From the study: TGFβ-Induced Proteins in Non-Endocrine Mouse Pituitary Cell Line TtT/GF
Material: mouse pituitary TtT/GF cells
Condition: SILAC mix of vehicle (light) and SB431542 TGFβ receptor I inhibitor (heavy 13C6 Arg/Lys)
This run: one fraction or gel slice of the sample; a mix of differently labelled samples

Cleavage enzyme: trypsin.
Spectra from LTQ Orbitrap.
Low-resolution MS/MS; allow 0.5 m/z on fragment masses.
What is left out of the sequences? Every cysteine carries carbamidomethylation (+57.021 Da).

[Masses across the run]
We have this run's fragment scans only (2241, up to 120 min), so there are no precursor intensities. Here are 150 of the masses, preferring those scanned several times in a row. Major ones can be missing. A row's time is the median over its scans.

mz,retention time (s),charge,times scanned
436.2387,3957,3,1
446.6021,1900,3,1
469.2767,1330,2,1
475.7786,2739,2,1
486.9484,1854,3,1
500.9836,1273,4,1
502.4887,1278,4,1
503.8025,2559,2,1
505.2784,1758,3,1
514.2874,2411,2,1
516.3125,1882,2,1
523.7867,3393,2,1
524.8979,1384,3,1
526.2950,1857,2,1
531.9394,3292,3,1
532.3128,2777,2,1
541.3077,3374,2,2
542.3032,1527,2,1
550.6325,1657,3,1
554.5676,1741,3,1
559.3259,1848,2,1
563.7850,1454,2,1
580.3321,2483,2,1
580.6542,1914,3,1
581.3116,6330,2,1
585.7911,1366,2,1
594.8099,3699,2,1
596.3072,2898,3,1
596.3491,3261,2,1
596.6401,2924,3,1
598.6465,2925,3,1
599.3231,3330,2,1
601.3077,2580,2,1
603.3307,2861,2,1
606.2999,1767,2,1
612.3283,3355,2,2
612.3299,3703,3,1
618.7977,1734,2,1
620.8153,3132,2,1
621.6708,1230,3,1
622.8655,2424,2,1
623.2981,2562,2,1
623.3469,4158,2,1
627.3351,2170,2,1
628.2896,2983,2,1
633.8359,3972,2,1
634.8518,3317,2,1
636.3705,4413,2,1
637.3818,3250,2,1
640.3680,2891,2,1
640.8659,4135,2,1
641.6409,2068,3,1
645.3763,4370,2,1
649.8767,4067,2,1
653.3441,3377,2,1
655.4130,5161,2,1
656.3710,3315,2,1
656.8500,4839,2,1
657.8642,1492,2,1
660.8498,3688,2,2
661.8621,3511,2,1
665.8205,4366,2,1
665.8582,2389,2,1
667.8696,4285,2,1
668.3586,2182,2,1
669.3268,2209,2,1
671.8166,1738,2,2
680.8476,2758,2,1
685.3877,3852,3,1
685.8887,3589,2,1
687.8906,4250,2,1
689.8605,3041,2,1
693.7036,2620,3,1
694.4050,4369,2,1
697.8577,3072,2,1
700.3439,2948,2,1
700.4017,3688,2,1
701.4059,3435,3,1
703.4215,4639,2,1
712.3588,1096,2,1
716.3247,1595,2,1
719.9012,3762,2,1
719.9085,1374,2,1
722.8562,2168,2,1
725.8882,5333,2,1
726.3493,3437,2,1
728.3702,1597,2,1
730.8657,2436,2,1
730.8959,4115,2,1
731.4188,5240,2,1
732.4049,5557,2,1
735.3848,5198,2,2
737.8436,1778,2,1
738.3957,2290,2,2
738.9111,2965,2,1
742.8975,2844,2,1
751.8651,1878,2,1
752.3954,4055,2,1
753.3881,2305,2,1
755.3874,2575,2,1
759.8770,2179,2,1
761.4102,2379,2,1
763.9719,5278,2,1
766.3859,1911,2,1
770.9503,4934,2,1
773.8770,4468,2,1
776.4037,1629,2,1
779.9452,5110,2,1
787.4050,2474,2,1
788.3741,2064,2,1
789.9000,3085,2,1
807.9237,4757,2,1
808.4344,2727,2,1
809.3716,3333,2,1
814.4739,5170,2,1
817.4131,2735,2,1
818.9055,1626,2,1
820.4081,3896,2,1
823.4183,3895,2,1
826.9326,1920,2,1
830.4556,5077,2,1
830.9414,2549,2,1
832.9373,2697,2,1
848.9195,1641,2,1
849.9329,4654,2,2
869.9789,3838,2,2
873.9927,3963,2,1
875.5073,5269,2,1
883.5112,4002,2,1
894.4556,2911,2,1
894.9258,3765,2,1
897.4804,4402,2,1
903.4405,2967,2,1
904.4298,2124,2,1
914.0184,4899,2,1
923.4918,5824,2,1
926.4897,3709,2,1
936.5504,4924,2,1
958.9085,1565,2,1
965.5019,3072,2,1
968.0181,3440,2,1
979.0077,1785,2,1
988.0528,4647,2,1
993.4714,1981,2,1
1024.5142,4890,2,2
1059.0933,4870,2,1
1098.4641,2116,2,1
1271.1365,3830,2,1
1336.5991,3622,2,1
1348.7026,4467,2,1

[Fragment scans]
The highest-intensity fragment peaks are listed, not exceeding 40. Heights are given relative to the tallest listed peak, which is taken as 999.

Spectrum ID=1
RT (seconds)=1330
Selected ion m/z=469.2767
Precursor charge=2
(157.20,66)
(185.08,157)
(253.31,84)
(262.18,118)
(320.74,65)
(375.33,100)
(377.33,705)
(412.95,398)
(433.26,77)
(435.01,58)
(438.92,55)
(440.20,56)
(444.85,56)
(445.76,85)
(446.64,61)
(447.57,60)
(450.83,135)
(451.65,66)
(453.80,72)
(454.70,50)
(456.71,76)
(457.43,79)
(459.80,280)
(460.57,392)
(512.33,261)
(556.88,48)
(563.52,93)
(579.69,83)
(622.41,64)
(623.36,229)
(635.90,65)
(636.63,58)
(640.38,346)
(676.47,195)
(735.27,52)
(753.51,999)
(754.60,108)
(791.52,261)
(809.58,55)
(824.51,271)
Matched peaks:
* 157.20 = a2
* 185.08 = b2
* 262.18 = y2
* 320.74 = y5 2+
* 375.33 = y3
* 377.33 = y6 2+
* 412.95 = y7 2+
* 460.57 = precursor-H2O 2+
* 512.33 = y4
* 563.52 = b5
* 622.41 = y5-H2O
* 623.36 = y5-NH3
* 640.38 = y5
* 676.47 = b6
* 753.51 = y6
* 754.60 = y6 M+1
* 791.52 = b7
* 824.51 = y7
Putative IDs: {"IAIQHLDK": "99%"}

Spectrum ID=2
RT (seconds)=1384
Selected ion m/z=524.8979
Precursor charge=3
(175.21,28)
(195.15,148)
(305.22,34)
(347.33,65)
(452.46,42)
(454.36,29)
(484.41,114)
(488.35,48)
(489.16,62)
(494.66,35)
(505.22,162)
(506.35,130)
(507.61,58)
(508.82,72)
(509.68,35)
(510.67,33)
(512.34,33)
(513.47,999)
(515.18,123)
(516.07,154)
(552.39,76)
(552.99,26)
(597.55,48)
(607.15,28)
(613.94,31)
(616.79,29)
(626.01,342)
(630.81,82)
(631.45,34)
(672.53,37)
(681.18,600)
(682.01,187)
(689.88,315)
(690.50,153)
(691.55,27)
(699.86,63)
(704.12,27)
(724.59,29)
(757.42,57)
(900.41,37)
Matched peaks:
* 175.21 = y1
* 195.15 = b2
* 305.22 = b3-H2O
* 347.33 = y3
* 484.41 = y4
* 508.82 = y8 2+
* 552.39 = y9 2+
* 597.55 = y5
* 613.94 = b10 2+
* 626.01 = y10 2+
* 681.18 = y11-H2O 2+
* 689.88 = y11 2+
* 699.86 = b12 2+
* 757.42 = y6
Putative IDs: {"GHQFSCVCLHGDR": "99%"}

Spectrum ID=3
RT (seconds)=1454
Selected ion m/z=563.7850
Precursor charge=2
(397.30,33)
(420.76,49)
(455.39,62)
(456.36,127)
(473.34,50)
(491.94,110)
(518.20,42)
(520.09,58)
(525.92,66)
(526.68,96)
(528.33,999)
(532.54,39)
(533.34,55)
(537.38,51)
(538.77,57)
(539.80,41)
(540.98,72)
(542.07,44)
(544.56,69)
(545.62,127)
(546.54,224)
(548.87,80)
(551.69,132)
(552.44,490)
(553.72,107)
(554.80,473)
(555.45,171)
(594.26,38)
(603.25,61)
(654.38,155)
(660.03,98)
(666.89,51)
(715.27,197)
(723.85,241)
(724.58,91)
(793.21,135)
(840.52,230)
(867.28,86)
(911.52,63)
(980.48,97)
Matched peaks:
* 397.30 = y3
* 420.76 = y6 2+
* 455.39 = b5-H2O
* 456.36 = y7 2+
* 473.34 = b5
* 491.94 = y8 2+
* 554.80 = precursor-H2O 2+
* 654.38 = y5
* 840.52 = y6
* 867.28 = b8
* 911.52 = y7
* 980.48 = b9
Putative IDs: {"GSAAWQEHLK": "99%"}

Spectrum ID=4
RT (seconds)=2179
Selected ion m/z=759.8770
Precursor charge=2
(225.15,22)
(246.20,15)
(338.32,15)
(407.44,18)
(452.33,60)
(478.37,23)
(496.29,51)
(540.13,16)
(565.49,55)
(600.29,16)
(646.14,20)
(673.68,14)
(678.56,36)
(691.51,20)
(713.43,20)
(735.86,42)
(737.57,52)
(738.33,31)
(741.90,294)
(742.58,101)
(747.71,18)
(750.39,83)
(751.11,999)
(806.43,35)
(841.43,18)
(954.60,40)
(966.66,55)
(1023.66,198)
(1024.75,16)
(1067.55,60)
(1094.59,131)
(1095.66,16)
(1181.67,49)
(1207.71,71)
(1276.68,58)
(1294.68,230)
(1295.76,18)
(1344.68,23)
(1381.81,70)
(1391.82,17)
Matched peaks:
* 225.15 = b2
* 338.32 = y2
* 452.33 = y3
* 478.37 = b5-H2O
* 496.29 = b5
* 565.49 = y4
* 678.56 = y5
* 691.51 = y12 2+
* 713.43 = b7
* 751.11 = precursor-H2O 2+
* 806.43 = y6
* 841.43 = b8
* 954.60 = b9
* 966.66 = y7
* 1023.66 = y8
* 1024.75 = y8 M+1
* 1067.55 = b10
* 1094.59 = y9
* 1095.66 = y9 M+1
* 1181.67 = b11
* 1207.71 = y10
* 1276.68 = y11-H2O
* 1294.68 = y11
* 1295.76 = y11 M+1
* 1344.68 = b12
* 1381.81 = y12
Putative IDs: {"HSSLAGCQIINYR": "99%"}

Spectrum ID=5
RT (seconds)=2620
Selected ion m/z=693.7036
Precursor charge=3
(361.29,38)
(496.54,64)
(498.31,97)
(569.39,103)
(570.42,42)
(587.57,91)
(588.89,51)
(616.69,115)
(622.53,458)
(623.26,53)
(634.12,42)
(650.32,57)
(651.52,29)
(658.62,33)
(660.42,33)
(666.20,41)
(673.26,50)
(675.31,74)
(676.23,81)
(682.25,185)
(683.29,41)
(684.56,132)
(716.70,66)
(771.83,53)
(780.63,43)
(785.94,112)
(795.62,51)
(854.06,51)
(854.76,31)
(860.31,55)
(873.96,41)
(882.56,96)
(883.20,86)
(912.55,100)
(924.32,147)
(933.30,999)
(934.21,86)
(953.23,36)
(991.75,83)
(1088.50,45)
Matched peaks:
* 361.29 = y3
* 496.54 = y9 2+
* 498.31 = y4
* 569.39 = y5
* 570.42 = y5 M+1
* 622.53 = y17 3+
* 666.20 = y12 2+
* 682.25 = y6
* 683.29 = y6 M+1
* 716.70 = y13 2+
* 780.63 = y14 2+
* 795.62 = y7
* 854.06 = y15 2+
* 860.31 = b16 2+
* 882.56 = y16 2+
* 924.32 = y17-H2O 2+
* 933.30 = y17 2+
* 953.23 = b18 2+
* 991.75 = y9
* 1088.50 = b10
Putative IDs: {"TITGFQTHTTPVLLAHGER": "99%"}

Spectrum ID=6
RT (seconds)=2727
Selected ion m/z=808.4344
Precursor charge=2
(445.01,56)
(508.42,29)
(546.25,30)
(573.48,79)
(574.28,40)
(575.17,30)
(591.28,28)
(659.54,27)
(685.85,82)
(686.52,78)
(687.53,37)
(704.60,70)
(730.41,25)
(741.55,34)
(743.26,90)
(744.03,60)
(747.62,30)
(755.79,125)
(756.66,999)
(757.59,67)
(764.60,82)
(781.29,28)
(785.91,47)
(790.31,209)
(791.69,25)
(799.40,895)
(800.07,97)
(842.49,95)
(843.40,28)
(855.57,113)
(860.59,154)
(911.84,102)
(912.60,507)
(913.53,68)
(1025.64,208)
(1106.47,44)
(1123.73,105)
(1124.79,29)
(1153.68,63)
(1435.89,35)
Matched peaks:
* 573.48 = b5-H2O
* 591.28 = b5
* 659.54 = y6
* 686.52 = b6-H2O
* 704.60 = b6
* 743.26 = b7-H2O
* 756.66 = y7
* 757.59 = y7 M+1
* 799.40 = precursor-H2O 2+
* 842.49 = b8-H2O
* 855.57 = y8
* 860.59 = b8
* 912.60 = y9
* 913.53 = y9 M+1
* 1025.64 = y10
* 1153.68 = y11
* 1435.89 = b14
Putative IDs: {"EGYLQIGVPAQAAHR(+6.02)": "99%"}

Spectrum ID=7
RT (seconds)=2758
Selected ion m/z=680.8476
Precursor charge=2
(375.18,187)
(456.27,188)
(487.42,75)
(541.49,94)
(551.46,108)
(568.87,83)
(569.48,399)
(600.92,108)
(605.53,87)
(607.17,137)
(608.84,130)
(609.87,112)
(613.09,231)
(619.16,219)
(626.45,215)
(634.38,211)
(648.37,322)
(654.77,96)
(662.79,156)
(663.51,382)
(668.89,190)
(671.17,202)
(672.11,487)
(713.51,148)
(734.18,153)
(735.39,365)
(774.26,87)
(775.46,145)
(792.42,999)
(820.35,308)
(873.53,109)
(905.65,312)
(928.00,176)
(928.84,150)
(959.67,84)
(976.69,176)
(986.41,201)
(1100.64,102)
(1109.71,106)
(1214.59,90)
Matched peaks:
* 375.18 = y3
* 456.27 = b5
* 551.46 = b6-H2O
* 569.48 = b6
* 626.45 = b7
* 648.37 = y5
* 672.11 = precursor-H2O 2+
* 713.51 = b8
* 735.39 = y6
* 775.46 = y7-NH3
* 792.42 = y7
* 873.53 = b9
* 905.65 = y8
* 976.69 = y9
* 986.41 = b10
* 1100.64 = b11
* 1214.59 = b12
Putative IDs: {"AALEALGSCLNNK": "99%"}

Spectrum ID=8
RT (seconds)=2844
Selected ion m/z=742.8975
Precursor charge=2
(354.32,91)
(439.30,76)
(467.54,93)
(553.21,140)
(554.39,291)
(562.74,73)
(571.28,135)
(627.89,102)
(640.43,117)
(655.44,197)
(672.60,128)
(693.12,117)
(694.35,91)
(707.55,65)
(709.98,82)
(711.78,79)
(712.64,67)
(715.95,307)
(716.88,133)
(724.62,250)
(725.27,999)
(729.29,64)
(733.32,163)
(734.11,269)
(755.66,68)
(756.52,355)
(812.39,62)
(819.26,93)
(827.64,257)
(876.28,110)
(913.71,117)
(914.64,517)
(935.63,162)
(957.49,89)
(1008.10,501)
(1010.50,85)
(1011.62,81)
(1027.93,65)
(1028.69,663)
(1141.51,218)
Matched peaks:
* 354.32 = y3
* 439.30 = b4-H2O
* 467.54 = y4
* 553.21 = b5-H2O
* 554.39 = y5 or b5-NH3
* 571.28 = b5
* 627.89 = y12 2+
* 640.43 = b6-H2O
* 655.44 = y6
* 729.29 = b7
* 734.11 = precursor-H2O 2+
* 756.52 = y7
* 812.39 = b8-H2O
* 827.64 = y8
* 914.64 = y9
* 1028.69 = y10
* 1141.51 = y11
Putative IDs: {"ETLLNSATTSLNSK(+6.02)": "99%"}

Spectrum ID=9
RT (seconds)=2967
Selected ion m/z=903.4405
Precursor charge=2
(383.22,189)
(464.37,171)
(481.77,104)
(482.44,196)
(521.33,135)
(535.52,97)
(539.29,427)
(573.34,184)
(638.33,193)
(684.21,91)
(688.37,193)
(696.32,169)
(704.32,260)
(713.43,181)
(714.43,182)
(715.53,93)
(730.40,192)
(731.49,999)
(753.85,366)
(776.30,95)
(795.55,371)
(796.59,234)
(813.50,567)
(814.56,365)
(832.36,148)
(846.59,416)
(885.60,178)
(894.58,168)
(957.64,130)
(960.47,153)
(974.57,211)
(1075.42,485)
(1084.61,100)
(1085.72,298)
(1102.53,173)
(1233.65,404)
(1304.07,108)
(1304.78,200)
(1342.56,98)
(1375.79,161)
Matched peaks:
* 464.37 = y4
* 535.52 = y5
* 573.34 = b5
* 688.37 = y13 2+
* 704.32 = b6
* 713.43 = y7-H2O
* 714.43 = y7-NH3
* 715.53 = y7-NH3 M+1
* 731.49 = y7
* 753.85 = y14 2+
* 832.36 = b7
* 846.59 = y8
* 894.58 = precursor-H2O 2+
* 960.47 = b8
* 974.57 = y9
* 1075.42 = b9
* 1084.61 = y10-H2O
* 1102.53 = y10
* 1233.65 = y11
* 1304.78 = y12
* 1342.56 = b12
* 1375.79 = y13
Putative IDs: {"LWMAAMQQDPVASSHK(+6.02)": "99%"}

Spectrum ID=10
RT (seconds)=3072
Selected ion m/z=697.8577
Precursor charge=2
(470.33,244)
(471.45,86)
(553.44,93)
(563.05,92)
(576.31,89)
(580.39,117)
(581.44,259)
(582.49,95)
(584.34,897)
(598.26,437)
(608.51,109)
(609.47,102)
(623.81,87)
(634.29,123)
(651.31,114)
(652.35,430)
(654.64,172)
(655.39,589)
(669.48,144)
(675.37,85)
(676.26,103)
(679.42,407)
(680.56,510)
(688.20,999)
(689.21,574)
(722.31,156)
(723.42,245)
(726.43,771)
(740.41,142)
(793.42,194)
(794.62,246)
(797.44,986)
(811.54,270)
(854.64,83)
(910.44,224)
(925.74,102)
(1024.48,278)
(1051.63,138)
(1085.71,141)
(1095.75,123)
Matched peaks:
* 470.33 = y3
* 471.45 = y3 M+1
* 580.39 = b6-H2O
* 581.44 = b6-NH3
* 582.49 = b6-NH3 M+1
* 584.34 = y4
* 598.26 = y11 2+ or b6
* 654.64 = y12 2+
* 655.39 = y5
* 669.48 = b7
* 723.42 = b8-NH3
* 726.43 = y6
* 740.41 = b8
* 794.62 = b9-NH3
* 797.44 = y7
* 811.54 = b9
* 910.44 = y8
* 1024.48 = y9
* 1085.71 = b11
* 1095.75 = y10
Putative IDs: {"SLVANLAAANCYK": "99%"}

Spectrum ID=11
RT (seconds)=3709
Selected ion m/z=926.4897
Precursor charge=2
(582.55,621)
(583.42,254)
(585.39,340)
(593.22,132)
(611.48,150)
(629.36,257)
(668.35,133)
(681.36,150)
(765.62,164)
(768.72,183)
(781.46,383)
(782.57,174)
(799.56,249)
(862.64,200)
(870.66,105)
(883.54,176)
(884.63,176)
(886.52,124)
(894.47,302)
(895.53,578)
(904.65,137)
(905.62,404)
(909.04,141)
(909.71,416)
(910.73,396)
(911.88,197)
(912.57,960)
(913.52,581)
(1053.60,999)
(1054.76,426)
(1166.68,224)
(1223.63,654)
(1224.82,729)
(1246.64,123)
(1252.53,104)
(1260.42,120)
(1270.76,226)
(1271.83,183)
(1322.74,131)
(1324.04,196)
Matched peaks:
* 582.55 = y6
* 583.42 = y6 M+1
* 611.48 = b7-H2O
* 629.36 = b7
* 668.35 = b8-H2O
* 681.36 = y7
* 781.46 = b9-H2O
* 799.56 = b9
* 912.57 = b10-H2O
* 913.52 = b10-H2O M+1
* 1053.60 = y11
* 1054.76 = y11 M+1
* 1166.68 = y12
* 1223.63 = y13
* 1270.76 = b14
* 1271.83 = b14 M+1
* 1322.74 = y14
Putative IDs: {"SGLGSQVGLMPGSVGPVGPR": "90%"}

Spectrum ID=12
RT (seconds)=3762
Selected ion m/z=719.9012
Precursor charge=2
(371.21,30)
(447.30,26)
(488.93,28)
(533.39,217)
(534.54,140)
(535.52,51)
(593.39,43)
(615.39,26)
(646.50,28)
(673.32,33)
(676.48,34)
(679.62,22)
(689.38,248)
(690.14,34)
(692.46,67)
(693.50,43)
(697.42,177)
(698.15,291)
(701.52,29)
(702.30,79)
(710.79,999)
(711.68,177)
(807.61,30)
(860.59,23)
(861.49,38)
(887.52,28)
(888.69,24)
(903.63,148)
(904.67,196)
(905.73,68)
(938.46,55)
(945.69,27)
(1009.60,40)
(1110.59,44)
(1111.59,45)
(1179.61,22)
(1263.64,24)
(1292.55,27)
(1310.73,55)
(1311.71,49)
Matched peaks:
* 593.39 = y5
* 615.39 = b6-NH3
* 692.46 = y6
* 710.79 = precursor-H2O 2+
* 807.61 = y7
* 938.46 = y8
* 1009.60 = y9
* 1110.59 = y10
* 1179.61 = b11
* 1310.73 = y12
* 1311.71 = y12 M+1
Putative IDs: {"KTVTAMDVVYALK": "99%"}

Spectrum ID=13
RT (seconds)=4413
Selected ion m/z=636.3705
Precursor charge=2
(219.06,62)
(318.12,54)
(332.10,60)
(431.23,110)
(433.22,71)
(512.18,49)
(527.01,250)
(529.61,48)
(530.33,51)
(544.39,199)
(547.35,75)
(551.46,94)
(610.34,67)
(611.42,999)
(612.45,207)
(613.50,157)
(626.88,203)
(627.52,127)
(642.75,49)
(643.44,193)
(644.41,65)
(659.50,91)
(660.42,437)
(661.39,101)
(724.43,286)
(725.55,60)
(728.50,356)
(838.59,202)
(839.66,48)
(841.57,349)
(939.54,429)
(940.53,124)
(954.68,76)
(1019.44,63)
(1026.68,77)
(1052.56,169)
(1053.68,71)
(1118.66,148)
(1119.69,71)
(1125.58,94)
Matched peaks:
* 431.23 = b4
* 544.39 = b5
* 551.46 = y10 2+
* 613.50 = y6
* 627.52 = precursor-H2O 2+
* 659.50 = b6
* 728.50 = y7
* 841.57 = y8
* 954.68 = y9
* 1026.68 = b10
* 1125.58 = b11
Putative IDs: {"GLFIIDPNGVVK": "99%"}

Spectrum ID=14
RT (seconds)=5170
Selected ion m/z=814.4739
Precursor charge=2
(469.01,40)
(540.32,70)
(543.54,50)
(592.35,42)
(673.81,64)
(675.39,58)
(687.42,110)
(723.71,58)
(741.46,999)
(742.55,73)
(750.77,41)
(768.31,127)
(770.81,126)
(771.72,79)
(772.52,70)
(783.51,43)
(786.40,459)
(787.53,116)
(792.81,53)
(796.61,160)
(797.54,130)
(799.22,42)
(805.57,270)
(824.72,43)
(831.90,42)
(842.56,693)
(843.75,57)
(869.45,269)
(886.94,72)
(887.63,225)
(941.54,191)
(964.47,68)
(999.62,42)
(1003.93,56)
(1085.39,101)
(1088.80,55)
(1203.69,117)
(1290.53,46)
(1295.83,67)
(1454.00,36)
Matched peaks:
* 540.32 = b5
* 687.42 = b6
* 741.46 = y7
* 742.55 = y7 M+1
* 786.40 = b7
* 787.53 = b7 M+1
* 805.57 = precursor-H2O 2+
* 842.56 = y8
* 843.75 = y8 M+1
* 869.45 = b8-H2O
* 887.63 = b8
* 941.54 = y9
* 1203.69 = y11
* 1295.83 = b12
* 1454.00 = b14
Putative IDs: {"VLVLDFVTPTPLGTR": "99%"}

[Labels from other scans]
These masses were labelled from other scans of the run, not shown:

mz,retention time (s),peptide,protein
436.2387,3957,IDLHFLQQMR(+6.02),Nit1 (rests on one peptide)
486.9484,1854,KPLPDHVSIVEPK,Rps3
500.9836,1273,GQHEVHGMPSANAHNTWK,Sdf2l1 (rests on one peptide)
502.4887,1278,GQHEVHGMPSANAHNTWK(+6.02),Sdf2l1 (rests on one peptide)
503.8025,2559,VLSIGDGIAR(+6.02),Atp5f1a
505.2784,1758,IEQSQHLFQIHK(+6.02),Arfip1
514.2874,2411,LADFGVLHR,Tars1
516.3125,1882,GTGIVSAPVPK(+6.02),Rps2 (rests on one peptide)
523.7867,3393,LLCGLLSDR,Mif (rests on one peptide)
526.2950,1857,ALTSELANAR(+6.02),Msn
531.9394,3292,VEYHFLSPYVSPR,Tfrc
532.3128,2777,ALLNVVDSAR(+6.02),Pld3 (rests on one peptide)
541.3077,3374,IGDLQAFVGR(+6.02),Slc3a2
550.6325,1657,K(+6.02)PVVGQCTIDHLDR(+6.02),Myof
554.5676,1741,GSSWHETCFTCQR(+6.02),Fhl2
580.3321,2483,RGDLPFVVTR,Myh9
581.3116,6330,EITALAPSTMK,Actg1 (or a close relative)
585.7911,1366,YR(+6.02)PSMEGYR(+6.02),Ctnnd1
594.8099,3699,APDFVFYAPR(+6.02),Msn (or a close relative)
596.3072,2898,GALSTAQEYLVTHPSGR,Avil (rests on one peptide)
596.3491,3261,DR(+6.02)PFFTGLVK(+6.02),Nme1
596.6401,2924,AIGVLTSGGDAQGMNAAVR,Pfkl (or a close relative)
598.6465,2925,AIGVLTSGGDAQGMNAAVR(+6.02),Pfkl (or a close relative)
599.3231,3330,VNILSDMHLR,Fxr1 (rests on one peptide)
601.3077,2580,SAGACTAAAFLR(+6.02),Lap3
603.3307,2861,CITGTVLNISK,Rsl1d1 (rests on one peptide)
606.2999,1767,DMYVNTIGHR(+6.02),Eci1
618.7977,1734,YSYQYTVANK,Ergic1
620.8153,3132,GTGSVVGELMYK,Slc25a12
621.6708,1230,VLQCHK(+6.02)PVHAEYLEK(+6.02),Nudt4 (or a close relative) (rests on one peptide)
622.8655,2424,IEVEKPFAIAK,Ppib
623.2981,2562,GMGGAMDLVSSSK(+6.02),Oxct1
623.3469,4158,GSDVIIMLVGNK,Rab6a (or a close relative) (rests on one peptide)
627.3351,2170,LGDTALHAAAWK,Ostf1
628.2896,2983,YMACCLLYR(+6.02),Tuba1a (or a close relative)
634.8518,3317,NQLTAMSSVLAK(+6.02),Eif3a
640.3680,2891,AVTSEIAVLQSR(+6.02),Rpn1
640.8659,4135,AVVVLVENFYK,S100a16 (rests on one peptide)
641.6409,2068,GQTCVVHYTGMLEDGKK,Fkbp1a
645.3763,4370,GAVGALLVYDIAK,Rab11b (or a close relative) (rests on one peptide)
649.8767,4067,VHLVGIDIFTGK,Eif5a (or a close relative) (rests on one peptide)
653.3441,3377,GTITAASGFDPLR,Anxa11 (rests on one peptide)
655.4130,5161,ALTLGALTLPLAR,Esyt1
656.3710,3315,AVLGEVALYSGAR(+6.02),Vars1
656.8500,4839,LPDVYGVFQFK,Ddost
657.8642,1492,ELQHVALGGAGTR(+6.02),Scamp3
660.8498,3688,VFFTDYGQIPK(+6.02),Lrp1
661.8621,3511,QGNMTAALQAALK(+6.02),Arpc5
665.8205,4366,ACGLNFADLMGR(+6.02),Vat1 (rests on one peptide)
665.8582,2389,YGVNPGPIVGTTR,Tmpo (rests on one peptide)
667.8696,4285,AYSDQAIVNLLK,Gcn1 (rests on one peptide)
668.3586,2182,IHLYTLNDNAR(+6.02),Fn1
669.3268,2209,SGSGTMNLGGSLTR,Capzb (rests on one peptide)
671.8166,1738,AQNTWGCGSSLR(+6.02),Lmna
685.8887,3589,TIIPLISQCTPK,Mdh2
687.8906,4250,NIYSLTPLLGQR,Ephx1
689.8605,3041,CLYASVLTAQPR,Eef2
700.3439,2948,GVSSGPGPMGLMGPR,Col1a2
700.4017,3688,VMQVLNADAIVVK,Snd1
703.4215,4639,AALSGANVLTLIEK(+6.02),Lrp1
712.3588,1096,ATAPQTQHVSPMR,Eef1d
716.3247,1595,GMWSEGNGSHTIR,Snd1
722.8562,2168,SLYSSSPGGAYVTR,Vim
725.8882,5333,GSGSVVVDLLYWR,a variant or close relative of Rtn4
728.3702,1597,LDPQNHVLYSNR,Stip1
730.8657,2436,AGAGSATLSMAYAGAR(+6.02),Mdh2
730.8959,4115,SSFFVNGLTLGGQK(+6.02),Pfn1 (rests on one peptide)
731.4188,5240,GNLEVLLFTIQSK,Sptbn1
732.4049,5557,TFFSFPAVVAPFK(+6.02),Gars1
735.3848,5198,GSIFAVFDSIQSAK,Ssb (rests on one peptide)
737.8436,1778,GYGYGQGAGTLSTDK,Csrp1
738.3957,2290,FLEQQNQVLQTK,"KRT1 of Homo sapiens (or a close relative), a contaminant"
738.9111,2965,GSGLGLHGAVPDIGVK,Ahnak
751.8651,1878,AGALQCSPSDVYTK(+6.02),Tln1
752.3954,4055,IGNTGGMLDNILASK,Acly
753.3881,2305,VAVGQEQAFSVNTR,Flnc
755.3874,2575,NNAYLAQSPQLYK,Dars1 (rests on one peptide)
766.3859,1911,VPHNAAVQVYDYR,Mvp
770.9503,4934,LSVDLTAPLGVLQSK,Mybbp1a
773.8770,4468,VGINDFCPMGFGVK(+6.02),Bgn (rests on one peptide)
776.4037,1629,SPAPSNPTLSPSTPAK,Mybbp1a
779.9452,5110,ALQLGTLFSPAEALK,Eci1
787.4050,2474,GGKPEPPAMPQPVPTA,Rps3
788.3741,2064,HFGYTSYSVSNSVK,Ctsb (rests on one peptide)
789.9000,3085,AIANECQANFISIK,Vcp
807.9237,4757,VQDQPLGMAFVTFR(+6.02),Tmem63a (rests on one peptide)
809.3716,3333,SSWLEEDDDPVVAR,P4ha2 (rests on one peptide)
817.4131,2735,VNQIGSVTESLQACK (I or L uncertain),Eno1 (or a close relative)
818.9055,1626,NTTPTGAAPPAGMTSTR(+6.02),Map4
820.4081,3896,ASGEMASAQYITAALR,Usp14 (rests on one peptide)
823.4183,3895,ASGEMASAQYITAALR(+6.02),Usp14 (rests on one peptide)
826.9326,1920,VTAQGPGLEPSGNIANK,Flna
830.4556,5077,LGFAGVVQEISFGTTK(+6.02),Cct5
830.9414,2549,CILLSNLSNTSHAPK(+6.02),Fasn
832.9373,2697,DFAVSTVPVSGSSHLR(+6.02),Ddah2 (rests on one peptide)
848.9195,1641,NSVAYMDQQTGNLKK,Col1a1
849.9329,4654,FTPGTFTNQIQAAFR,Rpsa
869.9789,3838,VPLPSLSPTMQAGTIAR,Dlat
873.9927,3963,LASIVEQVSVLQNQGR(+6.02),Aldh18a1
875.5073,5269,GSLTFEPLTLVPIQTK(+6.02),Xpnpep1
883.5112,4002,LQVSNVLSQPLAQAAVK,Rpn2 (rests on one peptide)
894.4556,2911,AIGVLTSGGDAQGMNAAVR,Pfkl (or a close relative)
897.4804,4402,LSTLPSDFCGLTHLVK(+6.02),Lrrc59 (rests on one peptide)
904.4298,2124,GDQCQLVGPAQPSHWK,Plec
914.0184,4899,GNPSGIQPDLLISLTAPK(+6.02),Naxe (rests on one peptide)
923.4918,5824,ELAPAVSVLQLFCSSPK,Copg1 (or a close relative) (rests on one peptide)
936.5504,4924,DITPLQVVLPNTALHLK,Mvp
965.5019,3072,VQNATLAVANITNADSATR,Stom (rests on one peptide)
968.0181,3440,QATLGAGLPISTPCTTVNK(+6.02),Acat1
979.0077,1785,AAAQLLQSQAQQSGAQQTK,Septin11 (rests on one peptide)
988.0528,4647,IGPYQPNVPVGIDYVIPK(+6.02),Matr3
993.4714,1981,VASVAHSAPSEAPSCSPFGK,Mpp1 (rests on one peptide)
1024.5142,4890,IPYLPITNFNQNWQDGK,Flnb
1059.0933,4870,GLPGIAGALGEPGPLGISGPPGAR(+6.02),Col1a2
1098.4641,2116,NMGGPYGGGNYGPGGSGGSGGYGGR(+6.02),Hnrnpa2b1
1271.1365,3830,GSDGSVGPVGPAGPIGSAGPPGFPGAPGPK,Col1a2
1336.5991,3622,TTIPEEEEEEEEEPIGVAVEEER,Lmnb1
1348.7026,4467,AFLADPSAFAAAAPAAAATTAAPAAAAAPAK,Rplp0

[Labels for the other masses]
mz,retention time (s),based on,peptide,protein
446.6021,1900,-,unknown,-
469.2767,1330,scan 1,IAIQHLDK,Cct5
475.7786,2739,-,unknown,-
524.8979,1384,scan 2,GHQFSCVCLHGDR,Ddx1
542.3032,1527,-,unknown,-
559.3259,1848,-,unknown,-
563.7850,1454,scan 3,GSAAWQEHLK,Eprs1
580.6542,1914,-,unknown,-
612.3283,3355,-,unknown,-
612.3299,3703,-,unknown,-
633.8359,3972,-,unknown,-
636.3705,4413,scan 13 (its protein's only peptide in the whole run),GLFIIDPNGVVK,Prdx3 (rests on one peptide)
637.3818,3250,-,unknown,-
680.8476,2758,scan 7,AALEALGSCLNNK,Shmt2
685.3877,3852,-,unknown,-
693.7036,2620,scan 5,TITGFQTHTTPVLLAHGER,Psmd2
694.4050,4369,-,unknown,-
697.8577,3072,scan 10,SLVANLAAANCYK,Adk
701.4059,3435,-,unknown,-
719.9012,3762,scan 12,KTVTAMDVVYALK,H4c1
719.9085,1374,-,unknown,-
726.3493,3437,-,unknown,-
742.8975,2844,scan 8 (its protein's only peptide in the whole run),ETLLNSATTSLNSK(+6.02),Cct4 (rests on one peptide)
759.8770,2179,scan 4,HSSLAGCQIINYR,Cltc
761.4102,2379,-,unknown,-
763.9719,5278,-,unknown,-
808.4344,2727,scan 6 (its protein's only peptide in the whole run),EGYLQIGVPAQAAHR(+6.02),Ces1 (rests on one peptide)
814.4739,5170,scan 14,VLVLDFVTPTPLGTR,Txnrd1
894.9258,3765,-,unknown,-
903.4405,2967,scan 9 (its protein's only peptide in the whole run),LWMAAMQQDPVASSHK(+6.02),Gsto1 (rests on one peptide)
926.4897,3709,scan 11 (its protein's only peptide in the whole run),SGLGSQVGLMPGSVGPVGPR,Col5a2 (rests on one peptide)
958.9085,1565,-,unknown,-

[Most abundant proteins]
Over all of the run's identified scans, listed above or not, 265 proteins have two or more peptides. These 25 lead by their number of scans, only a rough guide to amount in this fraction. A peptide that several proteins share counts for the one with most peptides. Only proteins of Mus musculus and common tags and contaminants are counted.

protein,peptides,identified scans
"Plectin (Plec, Q9QXS1)",21,35
"Filamin-A (Flna, Q8BTM8)",20,31
"Heat shock protein HSP 90-beta (Hsp90ab1, P11499)",3,28
"Collagen alpha-2(I) chain (Col1a2, Q01149)",12,21
"Talin-1 (Tln1, P26039)",13,19
"Fibronectin (Fn1, P11276)",14,18
"Collagen alpha-1(I) chain (Col1a1, P11087)",12,18
"Filamin-B (Flnb, Q80X90)",11,17
"AHNAK nucleoprotein (Ahnak, E9Q616)",11,16
"Prolow-density lipoprotein receptor-related protein 1 (Lrp1, Q91ZX7)",9,16
"Actin, cytoplasmic 2 (Actg1, P63260) (or a close relative)",7,16
"Alpha-enolase (Eno1, P17182)",5,14
"Alpha-actinin-1 (Actn1, Q7TPR4)",6,11
"Ras GTPase-activating-like protein IQGAP1 (Iqgap1, Q9JKF1)",5,11
"Filamin-C (Flnc, Q8VHX6)",6,10
"Clathrin heavy chain 1 (Cltc, Q68FD5)",6,10
"Elongation factor 1-alpha 1 (Eef1a1, P10126)",5,10
"Phosphoglycerate kinase 1 (Pgk1, P09411)",4,10
"Staphylococcal nuclease domain-containing protein 1 (Snd1, Q78PY7)",4,10
"Stress-70 protein, mitochondrial (Hspa9, P38647)",6,9
"Phosphoserine aminotransferase (Psat1, Q99K85)",5,9
"Endoplasmic reticulum chaperone BiP (Hspa5, P20029)",7,8
"Myoferlin (Myof, Q69ZN7)",6,8
"Myb-binding protein 1A (Mybbp1a, Q7TPV4)",6,8
"ATP synthase F(1) complex catalytic subunit beta, mitochondrial (Atp5f1b, P56480)",6,8